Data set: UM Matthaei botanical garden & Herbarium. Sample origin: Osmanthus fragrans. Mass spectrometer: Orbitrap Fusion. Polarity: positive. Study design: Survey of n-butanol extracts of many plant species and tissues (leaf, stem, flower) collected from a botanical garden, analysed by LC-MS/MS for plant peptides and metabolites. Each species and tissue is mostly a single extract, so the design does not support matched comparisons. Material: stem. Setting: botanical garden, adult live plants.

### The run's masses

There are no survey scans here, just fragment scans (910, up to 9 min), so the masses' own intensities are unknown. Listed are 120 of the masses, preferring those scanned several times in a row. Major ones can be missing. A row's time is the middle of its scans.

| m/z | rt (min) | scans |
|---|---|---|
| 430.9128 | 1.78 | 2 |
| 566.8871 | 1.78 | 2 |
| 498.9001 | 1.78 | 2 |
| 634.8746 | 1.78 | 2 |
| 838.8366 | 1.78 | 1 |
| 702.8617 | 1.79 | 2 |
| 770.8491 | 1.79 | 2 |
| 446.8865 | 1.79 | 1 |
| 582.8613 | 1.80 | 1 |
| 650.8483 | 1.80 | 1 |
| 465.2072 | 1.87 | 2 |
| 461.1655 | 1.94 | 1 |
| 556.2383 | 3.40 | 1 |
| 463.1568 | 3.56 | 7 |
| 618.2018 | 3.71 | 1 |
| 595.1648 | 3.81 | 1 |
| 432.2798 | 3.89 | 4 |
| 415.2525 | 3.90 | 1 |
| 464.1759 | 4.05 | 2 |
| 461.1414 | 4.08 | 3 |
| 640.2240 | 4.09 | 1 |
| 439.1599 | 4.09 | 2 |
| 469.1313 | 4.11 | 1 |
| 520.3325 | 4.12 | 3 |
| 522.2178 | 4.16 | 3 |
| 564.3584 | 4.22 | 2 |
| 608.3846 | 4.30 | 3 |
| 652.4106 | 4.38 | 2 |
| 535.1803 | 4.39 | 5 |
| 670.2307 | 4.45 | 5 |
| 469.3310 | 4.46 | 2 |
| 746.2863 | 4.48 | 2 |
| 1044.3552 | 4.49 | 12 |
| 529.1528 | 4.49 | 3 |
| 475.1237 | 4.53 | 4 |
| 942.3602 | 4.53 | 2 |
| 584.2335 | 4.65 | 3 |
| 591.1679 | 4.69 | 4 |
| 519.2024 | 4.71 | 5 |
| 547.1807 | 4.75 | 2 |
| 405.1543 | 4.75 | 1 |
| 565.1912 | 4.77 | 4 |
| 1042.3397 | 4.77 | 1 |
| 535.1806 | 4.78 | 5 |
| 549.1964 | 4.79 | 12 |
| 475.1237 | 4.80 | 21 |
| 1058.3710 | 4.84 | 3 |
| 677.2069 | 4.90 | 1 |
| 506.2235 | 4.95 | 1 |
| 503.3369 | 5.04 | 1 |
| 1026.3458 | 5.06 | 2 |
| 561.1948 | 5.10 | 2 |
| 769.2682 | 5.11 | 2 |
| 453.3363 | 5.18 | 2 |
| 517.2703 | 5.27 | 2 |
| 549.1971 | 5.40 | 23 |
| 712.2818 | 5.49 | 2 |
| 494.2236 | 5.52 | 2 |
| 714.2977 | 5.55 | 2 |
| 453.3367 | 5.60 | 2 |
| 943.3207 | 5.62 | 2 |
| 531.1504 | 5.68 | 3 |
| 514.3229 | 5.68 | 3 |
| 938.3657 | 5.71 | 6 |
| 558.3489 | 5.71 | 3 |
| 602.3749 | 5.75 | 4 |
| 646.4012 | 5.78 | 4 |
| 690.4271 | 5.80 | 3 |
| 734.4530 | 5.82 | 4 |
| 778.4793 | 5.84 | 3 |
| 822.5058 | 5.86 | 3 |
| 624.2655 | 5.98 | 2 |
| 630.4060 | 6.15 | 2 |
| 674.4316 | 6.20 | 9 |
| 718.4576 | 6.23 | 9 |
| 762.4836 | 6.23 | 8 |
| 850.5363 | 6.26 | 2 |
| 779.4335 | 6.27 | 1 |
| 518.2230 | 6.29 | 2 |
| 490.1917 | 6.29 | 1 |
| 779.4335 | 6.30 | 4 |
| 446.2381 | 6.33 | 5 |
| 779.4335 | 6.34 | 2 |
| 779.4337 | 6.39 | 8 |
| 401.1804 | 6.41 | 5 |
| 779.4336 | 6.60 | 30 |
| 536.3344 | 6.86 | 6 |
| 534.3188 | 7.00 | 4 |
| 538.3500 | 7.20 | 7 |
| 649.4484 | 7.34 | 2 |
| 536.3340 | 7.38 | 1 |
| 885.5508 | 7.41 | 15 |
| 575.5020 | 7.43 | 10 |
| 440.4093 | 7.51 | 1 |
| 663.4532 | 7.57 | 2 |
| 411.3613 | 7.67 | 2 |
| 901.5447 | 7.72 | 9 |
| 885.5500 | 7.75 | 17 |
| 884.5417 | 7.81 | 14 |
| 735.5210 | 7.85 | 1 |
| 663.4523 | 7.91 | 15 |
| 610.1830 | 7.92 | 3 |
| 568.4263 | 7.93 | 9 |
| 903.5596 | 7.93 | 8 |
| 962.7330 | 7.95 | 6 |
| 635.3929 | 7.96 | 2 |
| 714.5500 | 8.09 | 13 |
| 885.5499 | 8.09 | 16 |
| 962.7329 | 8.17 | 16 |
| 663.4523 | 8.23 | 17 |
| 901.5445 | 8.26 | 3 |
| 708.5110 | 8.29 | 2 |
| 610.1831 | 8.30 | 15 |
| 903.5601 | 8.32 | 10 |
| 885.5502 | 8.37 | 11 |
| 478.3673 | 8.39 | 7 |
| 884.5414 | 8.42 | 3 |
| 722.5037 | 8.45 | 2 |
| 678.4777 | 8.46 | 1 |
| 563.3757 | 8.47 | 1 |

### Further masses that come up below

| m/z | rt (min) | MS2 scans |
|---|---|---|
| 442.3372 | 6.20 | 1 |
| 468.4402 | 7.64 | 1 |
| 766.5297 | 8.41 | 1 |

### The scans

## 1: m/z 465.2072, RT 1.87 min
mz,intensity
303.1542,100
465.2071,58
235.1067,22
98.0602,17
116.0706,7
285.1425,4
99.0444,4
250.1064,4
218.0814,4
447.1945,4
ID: Mass differences fit C6H10O5 to 303.1542. Tentatively COC1=C(NC(CCC(N)=O)COC2OC(CO)C(O)C(O)C2O)CC(O)(CO)CC1=O or a related isomer (C19H32N2O11, [M+H]+).
Candidates for C19H32N2O11 [M+H]+, with the chance of each:
- COC1=C(NC(CCC(N)=O)COC2OC(CO)C(O)C(O)C2O)CC(O)(CO)CC1=O: 0.38
- COC1=C(NC(CCC(N)=O)COC2C(CO)OC(O)C(O)C2O)CC(O)(CO)CC1=O: 0.18
- COC1=C(NC(CO)CCC(N)=O)CC(CO)(OC2C(CO)OC(O)C(O)C2O)CC1=O: 0.03
- other: 0.41

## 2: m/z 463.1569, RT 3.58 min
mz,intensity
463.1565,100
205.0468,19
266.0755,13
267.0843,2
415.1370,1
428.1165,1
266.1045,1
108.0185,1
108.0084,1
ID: Fragment formulas: 415.1370 C20H24NaO8+, 267.0843 C11H16NaO6+, 205.0468 C9H10NaO4+. [M+Na]+ of C21H28O10; best candidate, uncertain: COc1cc(C(O)C(CO)Oc2c(OC)cc(C(O)C(O)CO)cc2OC)ccc1O.
Candidates for C21H28O10 [M+Na]+, with the chance of each:
- COc1cc(C(O)C(CO)Oc2c(OC)cc(C(O)C(O)CO)cc2OC)ccc1O: 0.61
- other: 0.39

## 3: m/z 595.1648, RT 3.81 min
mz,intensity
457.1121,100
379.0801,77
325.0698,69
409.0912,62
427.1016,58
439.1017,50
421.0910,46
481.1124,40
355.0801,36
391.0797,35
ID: Fragments: 481.1124 C25H21O10+, 457.1121 C23H21O10+, 427.1016 C22H19O9+, 355.0801 C19H15O7+, 325.0698 C18H13O6+. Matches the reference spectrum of Vicenin 2. Formula C27H30O15, ion [M+H]+, structure OC1C(O)C(CO)OC(c2c(O)c(C3OC(CO)C(O)C(O)C3O)c3oc(-c4ccc(O)cc4)cc(=O)c3c2O)C1O. The spectrum does not separate it from 5,7-dihydroxy-3-(4-hydroxyphenyl)-6,8-bis[3,4,5-trihydroxy-6-(hydroxymethyl)oxan-2-yl]chromen-4-one (O=c1c(-c2ccc(O)cc2)coc2c(C3OC(CO)C(O)C(O)C3O)c(O)c(C3OC(CO)C(O)C(O)C3O)c(O)c12). Class: Phenylpropanoids and polyketides > Flavonoids.

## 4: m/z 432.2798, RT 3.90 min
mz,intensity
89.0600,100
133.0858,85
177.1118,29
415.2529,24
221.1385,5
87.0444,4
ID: Mass differences fit NH3 to 415.2529. [M+NH4]+ of C18H38O10, probably Nonaethylene glycol, OCCOCCOCCOCCOCCOCCOCCOCCOCCO. Class: Organooxygen compounds.
Candidates for C18H38O10 [M+NH4]+, with the chance of each:
- Nonaethylene glycol, OCCOCCOCCOCCOCCOCCOCCOCCOCCO: 0.88
- other: 0.12

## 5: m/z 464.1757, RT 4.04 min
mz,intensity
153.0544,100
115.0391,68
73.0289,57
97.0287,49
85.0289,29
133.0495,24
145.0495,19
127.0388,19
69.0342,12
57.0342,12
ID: Putatively Gaultherin (C19H26O12, [M+NH4]+): COC(=O)c1ccccc1OC1OC(COC2OCC(O)C(O)C2O)C(O)C(O)C1O Regioisomers cannot be ruled out by MS2. Class: Organic oxygen compounds > Organooxygen compounds.

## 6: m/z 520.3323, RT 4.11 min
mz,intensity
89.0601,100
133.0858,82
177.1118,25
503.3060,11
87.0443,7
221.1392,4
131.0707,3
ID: Losses: H3N (ammonia) to 503.3060. Level 2: undecaethylene glycol | C22H46O12 | [M+NH4]+ | OCCOCCOCCOCCOCCOCCOCCOCCOCCOCCOCCO

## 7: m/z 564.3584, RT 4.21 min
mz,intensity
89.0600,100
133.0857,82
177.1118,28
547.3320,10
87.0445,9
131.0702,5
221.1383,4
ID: [M+NH4]+, C24H50O13, OCCOCCOCCOCCOCCOCCOCCOCCOCCOCCOCCOCCO, dodecaethylene glycol [level 2]. (Organooxygen compounds)

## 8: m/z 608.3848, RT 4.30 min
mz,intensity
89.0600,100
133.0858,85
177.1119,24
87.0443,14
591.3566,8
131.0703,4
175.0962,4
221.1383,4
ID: Assigned product ions: 177.1119 C8H17O4+, 133.0858 C6H13O3+, 89.0600 C4H9O2+, 87.0443 C4H7O2+. [M+NH4]+ of C26H54O14. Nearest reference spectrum HO-PEG13-OH, OCCOCCOCCOCCOCCOCCOCCOCCOCCOCCOCCOCCOCCO; the fit is partial, so an isomer is as likely.

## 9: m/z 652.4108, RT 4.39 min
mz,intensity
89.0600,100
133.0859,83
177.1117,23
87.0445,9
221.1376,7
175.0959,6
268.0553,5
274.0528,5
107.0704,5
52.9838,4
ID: Assigned product ions: 177.1117 C8H17O4+, 133.0859 C6H13O3+, 89.0600 C4H9O2+. C28H58O15, [M+NH4]+: HO-PEG14-OH or an isomer (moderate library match). OCCOCCOCCOCCOCCOCCOCCOCCOCCOCCOCCOCCOCCOCCO

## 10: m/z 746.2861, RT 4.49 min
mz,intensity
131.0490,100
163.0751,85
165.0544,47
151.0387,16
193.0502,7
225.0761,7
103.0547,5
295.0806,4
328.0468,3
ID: Tentatively CC=C1C(OC2OC(CO)C(O)C(O)C2O)OC=C(C(=O)OC)C1CC(=O)OCC1OC(Oc2ccc(C=CCO)cc2OC)C(O)C(O)C1O or a related isomer (C33H44O18, [M+NH4]+). Class: Saccharolipids.

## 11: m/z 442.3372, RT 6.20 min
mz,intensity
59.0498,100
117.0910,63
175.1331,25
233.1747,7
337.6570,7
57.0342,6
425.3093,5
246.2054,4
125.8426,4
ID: Peaks explained: 175.1331 C9H19O3+, 117.0910 C6H13O2+, 59.0498 C3H7O+. [M+NH4]+ of C21H44O8, probably PPG (7), CC(O)COC(C)COC(C)COC(C)COC(C)COC(C)COC(C)CO. Class: Organooxygen compounds.
Candidates for C21H44O8 [M+NH4]+, with the chance of each:
- PPG (7), CC(O)COC(C)COC(C)COC(C)COC(C)COC(C)COC(C)CO: 0.86
- CC(O)COCC(C)OCC(C)OCC(C)OCC(C)OCC(C)OCC(C)O: 0.03
- other: 0.11

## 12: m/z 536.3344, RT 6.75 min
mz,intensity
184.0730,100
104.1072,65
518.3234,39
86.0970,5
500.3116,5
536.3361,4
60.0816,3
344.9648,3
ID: Mass differences fit H2O to 518.3234. A weak lead: LPC 18:2;O, C26H50NO8P, [M+H]+.

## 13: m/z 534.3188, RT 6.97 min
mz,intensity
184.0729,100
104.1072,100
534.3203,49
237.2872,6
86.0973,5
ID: Probably PC 18:2, C26H48NO8P, as [M+H]+.

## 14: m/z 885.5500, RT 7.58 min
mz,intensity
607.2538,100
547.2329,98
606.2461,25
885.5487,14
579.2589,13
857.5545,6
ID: Tentatively Pheophytin-b, C=Cc1c(C)c2cc3nc(c4c5[nH]c(cc6nc(cc1[nH]2)C(C=O)=C6CC)c(C)c5C(=O)C4C(=O)OC)C(CCC(=O)OCC=C(C)CCCC(C)CCCC(C)CCCC(C)C)C3C or a related isomer (C55H72N4O6, [M+H]+). Class: Tetrapyrroles and derivatives.

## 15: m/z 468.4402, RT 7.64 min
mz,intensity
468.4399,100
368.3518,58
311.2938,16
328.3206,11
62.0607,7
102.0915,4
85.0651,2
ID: Likely CCCCCCCCCCCCCCCCCC(=O)OCCN1C(C)(C)CC(O)CC1(C)C or a close isomer (C29H57NO3, [M+H]+).

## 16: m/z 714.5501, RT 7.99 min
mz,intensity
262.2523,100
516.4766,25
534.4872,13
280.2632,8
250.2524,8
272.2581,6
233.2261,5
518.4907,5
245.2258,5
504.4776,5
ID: Mass differences fit C6H12O6 to 534.4872. A weak lead: HexCer 34:2;O3, C40H75NO9, [M+H]+.

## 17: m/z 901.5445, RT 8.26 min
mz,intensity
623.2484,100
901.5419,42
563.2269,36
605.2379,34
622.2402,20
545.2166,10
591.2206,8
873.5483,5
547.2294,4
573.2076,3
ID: Tentatively C=CC1=C(C)C2=NC1=CC1=NC(=C(CC)C1=CO)C=c1[nH]c3c(c1C)C(=O)C(O)(C(=O)OC)C=3C1=NC(=C2)C(C)C1CCC(=O)OCC=C(C)CCCC(C)CCCC(C)CCCC(C)C or a related isomer (C55H72N4O7, [M+H]+).

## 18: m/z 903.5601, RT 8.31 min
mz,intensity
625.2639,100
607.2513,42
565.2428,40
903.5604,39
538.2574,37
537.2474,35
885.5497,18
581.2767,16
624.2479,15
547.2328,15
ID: Mass differences fit H2O to 885.5497. Tentatively C=Cc1c(C)c2cc3nc(c4c5nc(cc6[nH]c(cc1[nH]2)c(C)c6CC)C(C)=C5C(=O)OC4(O)C(=O)OC)C(CCC(=O)OCC=C(C)CCCC(C)CCCC(C)CCCC(C)C)C3C or a related isomer (C55H74N4O7, [M+H]+). Class: Tetrapyrroles and derivatives.

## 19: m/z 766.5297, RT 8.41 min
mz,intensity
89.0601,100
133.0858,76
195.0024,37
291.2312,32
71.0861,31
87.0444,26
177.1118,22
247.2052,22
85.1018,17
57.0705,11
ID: Tentatively CCCCCCCCCc1ccc(OCCOCCOCCOCCOCCOCCOCCOCCOCCOCCOCCOCCO)cc1 or a related isomer (C39H72O13, [M+NH4]+).
Candidates for C39H72O13 [M+NH4]+, with the chance of each:
- CCCCCCCCCc1ccc(OCCOCCOCCOCCOCCOCCOCCOCCOCCOCCOCCOCCO)cc1: 0.33
- CCCCCCC(C)(C)c1ccc(OCCOCCOCCOCCOCCOCCOCCOCCOCCOCCOCCOCCO)cc1: 0.04
- other: 0.63

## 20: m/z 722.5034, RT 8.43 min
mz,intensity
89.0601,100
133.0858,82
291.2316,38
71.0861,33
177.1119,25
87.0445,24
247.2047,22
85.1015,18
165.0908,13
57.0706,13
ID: Tentatively CCCCCCCCCc1ccc(OCCOCCOCCOCCOCCOCCOCCOCCOCCOCCOCCO)cc1 or a related isomer (C37H68O12, [M+NH4]+). Class: Phenol ethers.
Candidates for C37H68O12 [M+NH4]+, with the chance of each:
- CCCCCCCCCc1ccc(OCCOCCOCCOCCOCCOCCOCCOCCOCCOCCOCCO)cc1: 0.37
- CCCCCCC(C)(C)c1ccc(OCCOCCOCCOCCOCCOCCOCCOCCOCCOCCOCCO)cc1: 0.11
- CCC(C)CCC(CC)c1ccc(OCCOCCOCCOCCOCCOCCOCCOCCOCCOCCOCCO)cc1: 0.06
- other: 0.46

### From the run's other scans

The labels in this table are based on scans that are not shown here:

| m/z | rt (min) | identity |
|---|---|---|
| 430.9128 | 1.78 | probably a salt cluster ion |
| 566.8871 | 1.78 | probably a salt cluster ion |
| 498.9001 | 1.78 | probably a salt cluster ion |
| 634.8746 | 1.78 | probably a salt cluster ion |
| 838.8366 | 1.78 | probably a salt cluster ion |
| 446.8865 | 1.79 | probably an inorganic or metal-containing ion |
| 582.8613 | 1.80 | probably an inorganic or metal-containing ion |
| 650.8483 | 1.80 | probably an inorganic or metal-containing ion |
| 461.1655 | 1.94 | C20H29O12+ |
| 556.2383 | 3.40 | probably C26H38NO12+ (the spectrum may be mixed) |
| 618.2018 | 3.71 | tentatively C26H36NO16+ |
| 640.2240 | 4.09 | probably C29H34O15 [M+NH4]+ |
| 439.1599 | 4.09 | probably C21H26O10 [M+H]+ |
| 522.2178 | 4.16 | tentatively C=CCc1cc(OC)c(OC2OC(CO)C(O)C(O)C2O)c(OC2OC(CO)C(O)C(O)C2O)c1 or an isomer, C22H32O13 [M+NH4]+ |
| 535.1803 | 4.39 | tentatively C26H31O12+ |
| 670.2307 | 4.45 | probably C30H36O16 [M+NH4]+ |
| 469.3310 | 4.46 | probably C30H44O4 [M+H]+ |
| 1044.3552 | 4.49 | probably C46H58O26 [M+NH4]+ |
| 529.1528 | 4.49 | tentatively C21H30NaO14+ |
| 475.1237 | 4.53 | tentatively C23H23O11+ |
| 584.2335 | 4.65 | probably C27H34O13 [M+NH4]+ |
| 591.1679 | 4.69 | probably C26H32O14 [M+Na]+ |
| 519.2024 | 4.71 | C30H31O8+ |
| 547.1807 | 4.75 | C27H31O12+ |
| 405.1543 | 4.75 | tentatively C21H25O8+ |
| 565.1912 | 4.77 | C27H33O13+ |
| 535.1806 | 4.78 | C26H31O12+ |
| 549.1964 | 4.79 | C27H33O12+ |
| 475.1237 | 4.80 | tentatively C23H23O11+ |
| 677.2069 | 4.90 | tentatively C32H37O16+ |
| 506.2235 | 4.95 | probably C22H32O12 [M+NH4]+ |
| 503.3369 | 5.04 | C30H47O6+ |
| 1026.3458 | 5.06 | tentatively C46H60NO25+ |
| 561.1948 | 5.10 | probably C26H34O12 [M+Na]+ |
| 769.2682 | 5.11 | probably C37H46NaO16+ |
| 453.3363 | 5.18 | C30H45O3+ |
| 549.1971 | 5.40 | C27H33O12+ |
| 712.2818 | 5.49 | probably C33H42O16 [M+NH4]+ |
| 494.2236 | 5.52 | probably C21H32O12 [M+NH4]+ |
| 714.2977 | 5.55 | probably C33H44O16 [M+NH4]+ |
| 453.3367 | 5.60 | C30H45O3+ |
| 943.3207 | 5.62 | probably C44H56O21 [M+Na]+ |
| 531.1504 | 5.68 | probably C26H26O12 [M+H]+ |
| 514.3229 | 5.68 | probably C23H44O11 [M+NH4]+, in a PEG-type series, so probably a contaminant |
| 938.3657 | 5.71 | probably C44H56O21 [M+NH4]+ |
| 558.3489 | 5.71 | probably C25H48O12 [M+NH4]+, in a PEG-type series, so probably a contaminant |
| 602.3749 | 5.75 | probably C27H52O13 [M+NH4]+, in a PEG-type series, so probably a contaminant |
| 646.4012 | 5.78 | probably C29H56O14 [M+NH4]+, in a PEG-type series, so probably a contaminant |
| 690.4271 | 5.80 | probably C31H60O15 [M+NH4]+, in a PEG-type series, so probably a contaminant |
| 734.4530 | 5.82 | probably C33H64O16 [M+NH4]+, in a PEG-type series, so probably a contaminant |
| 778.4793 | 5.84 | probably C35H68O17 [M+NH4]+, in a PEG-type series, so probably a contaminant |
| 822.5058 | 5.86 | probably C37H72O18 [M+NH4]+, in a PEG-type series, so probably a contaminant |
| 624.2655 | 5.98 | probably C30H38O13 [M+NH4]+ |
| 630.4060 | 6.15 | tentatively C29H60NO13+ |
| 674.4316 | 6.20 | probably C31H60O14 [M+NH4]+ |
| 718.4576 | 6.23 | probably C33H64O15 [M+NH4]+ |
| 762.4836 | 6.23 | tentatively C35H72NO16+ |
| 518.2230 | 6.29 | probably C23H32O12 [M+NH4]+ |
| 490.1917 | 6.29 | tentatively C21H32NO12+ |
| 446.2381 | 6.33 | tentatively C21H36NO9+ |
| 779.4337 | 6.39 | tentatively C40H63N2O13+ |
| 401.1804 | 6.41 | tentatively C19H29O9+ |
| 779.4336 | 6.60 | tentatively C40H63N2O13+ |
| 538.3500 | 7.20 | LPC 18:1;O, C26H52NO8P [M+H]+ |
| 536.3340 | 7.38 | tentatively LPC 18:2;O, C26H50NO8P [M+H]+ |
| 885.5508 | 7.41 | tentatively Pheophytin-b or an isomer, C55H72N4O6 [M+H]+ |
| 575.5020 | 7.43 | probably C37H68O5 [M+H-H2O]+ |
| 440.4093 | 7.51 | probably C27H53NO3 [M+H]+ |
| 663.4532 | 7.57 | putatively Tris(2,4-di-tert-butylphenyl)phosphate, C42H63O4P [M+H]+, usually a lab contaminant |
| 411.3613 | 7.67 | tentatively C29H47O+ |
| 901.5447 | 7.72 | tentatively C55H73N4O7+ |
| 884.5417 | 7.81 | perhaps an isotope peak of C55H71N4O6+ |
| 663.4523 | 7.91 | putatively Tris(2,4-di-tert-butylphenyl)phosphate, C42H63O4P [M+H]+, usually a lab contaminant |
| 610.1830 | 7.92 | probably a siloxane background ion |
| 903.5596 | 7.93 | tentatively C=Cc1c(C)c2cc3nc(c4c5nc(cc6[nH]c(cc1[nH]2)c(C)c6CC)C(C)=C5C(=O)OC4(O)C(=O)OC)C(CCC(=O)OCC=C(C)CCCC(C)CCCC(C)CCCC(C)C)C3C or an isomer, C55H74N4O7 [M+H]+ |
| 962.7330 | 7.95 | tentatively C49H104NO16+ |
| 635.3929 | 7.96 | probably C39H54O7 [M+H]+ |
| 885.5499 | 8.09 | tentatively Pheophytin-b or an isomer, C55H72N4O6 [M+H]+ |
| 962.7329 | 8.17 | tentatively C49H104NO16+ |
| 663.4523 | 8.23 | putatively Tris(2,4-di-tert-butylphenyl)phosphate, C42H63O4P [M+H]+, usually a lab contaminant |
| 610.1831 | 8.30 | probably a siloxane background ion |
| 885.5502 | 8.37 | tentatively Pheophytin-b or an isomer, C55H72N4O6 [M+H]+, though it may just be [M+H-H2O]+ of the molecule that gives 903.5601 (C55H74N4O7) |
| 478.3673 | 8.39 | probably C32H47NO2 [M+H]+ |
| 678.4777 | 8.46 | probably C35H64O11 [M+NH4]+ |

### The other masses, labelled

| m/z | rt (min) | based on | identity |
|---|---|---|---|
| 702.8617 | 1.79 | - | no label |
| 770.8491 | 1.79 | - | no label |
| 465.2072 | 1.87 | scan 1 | tentatively COC1=C(NC(CCC(N)=O)COC2OC(CO)C(O)C(O)C2O)CC(O)(CO)CC1=O or an isomer, C19H32N2O11 [M+H]+ |
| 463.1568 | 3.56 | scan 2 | tentatively COc1cc(C(O)C(CO)Oc2c(OC)cc(C(O)C(O)CO)cc2OC)ccc1O, C21H28O10 [M+Na]+ |
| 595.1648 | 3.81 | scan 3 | putatively Vicenin 2 or an isomer, C27H30O15 [M+H]+ |
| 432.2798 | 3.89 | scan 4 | likely Nonaethylene glycol, C18H38O10 [M+NH4]+, usually a lab contaminant |
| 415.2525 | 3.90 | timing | probably [M+H]+ of the molecule that gives 432.2798 (likely Nonaethylene glycol), usually a lab contaminant |
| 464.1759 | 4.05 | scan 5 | putatively Gaultherin or an isomer, C19H26O12 [M+NH4]+ |
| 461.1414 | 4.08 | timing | probably [M+Na]+ of the molecule that gives 439.1599 (C21H26O10) |
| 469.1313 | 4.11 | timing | probably [M+Na]+ of the molecule that gives 464.1759 (putatively Gaultherin or an isomer) |
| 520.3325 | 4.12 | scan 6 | putatively undecaethylene glycol, C22H46O12 [M+NH4]+, usually a lab contaminant |
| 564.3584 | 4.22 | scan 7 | putatively dodecaethylene glycol, C24H50O13 [M+NH4]+, usually a lab contaminant |
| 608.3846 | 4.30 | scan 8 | tentatively HO-PEG13-OH or an isomer, C26H54O14 [M+NH4]+, usually a lab contaminant |
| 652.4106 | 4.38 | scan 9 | tentatively HO-PEG14-OH or an isomer, C28H58O15 [M+NH4]+, usually a lab contaminant |
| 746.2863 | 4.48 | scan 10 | tentatively CC=C1C(OC2OC(CO)C(O)C(O)C2O)OC=C(C(=O)OC)C1CC(=O)OCC1OC(Oc2ccc(C=CCO)cc2OC)C(O)C(O)C1O or an isomer, C33H44O18 [M+NH4]+ |
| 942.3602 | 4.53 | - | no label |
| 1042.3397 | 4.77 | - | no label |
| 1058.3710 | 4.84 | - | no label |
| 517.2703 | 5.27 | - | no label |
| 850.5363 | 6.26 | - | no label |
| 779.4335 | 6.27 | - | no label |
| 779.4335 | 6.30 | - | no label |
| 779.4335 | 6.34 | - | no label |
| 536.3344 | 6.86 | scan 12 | tentatively LPC 18:2;O, C26H50NO8P [M+H]+ |
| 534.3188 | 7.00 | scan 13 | likely PC 18:2, C26H48NO8P [M+H]+ |
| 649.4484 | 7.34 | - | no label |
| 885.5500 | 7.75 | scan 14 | tentatively Pheophytin-b or an isomer, C55H72N4O6 [M+H]+ |
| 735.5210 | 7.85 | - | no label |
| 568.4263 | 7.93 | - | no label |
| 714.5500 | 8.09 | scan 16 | tentatively HexCer 34:2;O3, C40H75NO9 [M+H]+ |
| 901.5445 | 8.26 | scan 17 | tentatively C=CC1=C(C)C2=NC1=CC1=NC(=C(CC)C1=CO)C=c1[nH]c3c(c1C)C(=O)C(O)(C(=O)OC)C=3C1=NC(=C2)C(C)C1CCC(=O)OCC=C(C)CCCC(C)CCCC(C)CCCC(C)C or an isomer, C55H72N4O7 [M+H]+ |
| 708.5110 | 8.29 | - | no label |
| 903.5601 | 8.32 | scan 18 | tentatively C=Cc1c(C)c2cc3nc(c4c5nc(cc6[nH]c(cc1[nH]2)c(C)c6CC)C(C)=C5C(=O)OC4(O)C(=O)OC)C(CCC(=O)OCC=C(C)CCCC(C)CCCC(C)CCCC(C)C)C3C or an isomer, C55H74N4O7 [M+H]+ |
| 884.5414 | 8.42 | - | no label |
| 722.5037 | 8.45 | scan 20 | tentatively CCCCCCCCCc1ccc(OCCOCCOCCOCCOCCOCCOCCOCCOCCOCCOCCO)cc1 or an isomer, C37H68O12 [M+NH4]+, usually a lab contaminant |
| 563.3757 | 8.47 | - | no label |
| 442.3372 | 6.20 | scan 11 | likely PPG (7), C21H44O8 [M+NH4]+, usually a lab contaminant |
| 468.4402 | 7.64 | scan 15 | likely CCCCCCCCCCCCCCCCCC(=O)OCCN1C(C)(C)CC(O)CC1(C)C or an isomer, C29H57NO3 [M+H]+, usually a lab contaminant |
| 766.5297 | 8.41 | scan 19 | tentatively CCCCCCCCCc1ccc(OCCOCCOCCOCCOCCOCCOCCOCCOCCOCCOCCOCCO)cc1 or an isomer, C39H72O13 [M+NH4]+, usually a lab contaminant |

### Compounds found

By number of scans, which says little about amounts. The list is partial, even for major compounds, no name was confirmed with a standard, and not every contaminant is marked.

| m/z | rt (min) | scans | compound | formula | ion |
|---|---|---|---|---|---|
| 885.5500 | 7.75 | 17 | tentatively Pheophytin-b or an isomer | C55H72N4O6 | [M+H]+ |
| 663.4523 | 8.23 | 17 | putatively Tris(2,4-di-tert-butylphenyl)phosphate, usually a lab contaminant | C42H63O4P | [M+H]+ |
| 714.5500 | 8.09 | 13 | tentatively HexCer 34:2;O3 | C40H75NO9 | [M+H]+ |
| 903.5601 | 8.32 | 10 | tentatively C=Cc1c(C)c2cc3nc(c4c5nc(cc6[nH]c(cc1[nH]2)c(C)c6CC)C(C)=C5C(=O)OC4(O)C(=O)OC)C(CCC(=O)OCC=C(C)CCCC(C)CCCC(C)CCCC(C)C)C3C or an isomer | C55H74N4O7 | [M+H]+ |
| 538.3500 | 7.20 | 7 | LPC 18:1;O | C26H52NO8P | [M+H]+ |
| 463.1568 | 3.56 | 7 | tentatively COc1cc(C(O)C(CO)Oc2c(OC)cc(C(O)C(O)CO)cc2OC)ccc1O | C21H28O10 | [M+Na]+ |
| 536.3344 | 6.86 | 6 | tentatively LPC 18:2;O | C26H50NO8P | [M+H]+ |
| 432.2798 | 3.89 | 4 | likely Nonaethylene glycol, usually a lab contaminant | C18H38O10 | [M+NH4]+ |
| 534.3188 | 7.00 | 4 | likely PC 18:2 | C26H48NO8P | [M+H]+ |
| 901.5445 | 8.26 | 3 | tentatively C=CC1=C(C)C2=NC1=CC1=NC(=C(CC)C1=CO)C=c1[nH]c3c(c1C)C(=O)C(O)(C(=O)OC)C=3C1=NC(=C2)C(C)C1CCC(=O)OCC=C(C)CCCC(C)CCCC(C)CCCC(C)C or an isomer | C55H72N4O7 | [M+H]+ |
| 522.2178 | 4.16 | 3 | tentatively C=CCc1cc(OC)c(OC2OC(CO)C(O)C(O)C2O)c(OC2OC(CO)C(O)C(O)C2O)c1 or an isomer | C22H32O13 | [M+NH4]+ |
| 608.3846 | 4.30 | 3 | tentatively HO-PEG13-OH or an isomer, usually a lab contaminant | C26H54O14 | [M+NH4]+ |
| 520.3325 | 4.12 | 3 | putatively undecaethylene glycol, usually a lab contaminant | C22H46O12 | [M+NH4]+ |
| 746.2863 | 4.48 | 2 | tentatively CC=C1C(OC2OC(CO)C(O)C(O)C2O)OC=C(C(=O)OC)C1CC(=O)OCC1OC(Oc2ccc(C=CCO)cc2OC)C(O)C(O)C1O or an isomer | C33H44O18 | [M+NH4]+ |
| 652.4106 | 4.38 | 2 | tentatively HO-PEG14-OH or an isomer, usually a lab contaminant | C28H58O15 | [M+NH4]+ |
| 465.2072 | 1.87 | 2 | tentatively COC1=C(NC(CCC(N)=O)COC2OC(CO)C(O)C(O)C2O)CC(O)(CO)CC1=O or an isomer | C19H32N2O11 | [M+H]+ |
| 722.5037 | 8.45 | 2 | tentatively CCCCCCCCCc1ccc(OCCOCCOCCOCCOCCOCCOCCOCCOCCOCCOCCO)cc1 or an isomer, usually a lab contaminant | C37H68O12 | [M+NH4]+ |
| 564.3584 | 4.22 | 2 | putatively dodecaethylene glycol, usually a lab contaminant | C24H50O13 | [M+NH4]+ |
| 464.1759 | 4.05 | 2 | putatively Gaultherin or an isomer | C19H26O12 | [M+NH4]+ |
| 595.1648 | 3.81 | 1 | putatively Vicenin 2 or an isomer | C27H30O15 | [M+H]+ |
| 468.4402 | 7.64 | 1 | likely CCCCCCCCCCCCCCCCCC(=O)OCCN1C(C)(C)CC(O)CC1(C)C or an isomer, usually a lab contaminant | C29H57NO3 | [M+H]+ |
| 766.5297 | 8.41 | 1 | tentatively CCCCCCCCCc1ccc(OCCOCCOCCOCCOCCOCCOCCOCCOCCOCCOCCOCCO)cc1 or an isomer, usually a lab contaminant | C39H72O13 | [M+NH4]+ |
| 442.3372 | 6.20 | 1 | likely PPG (7), usually a lab contaminant | C21H44O8 | [M+NH4]+ |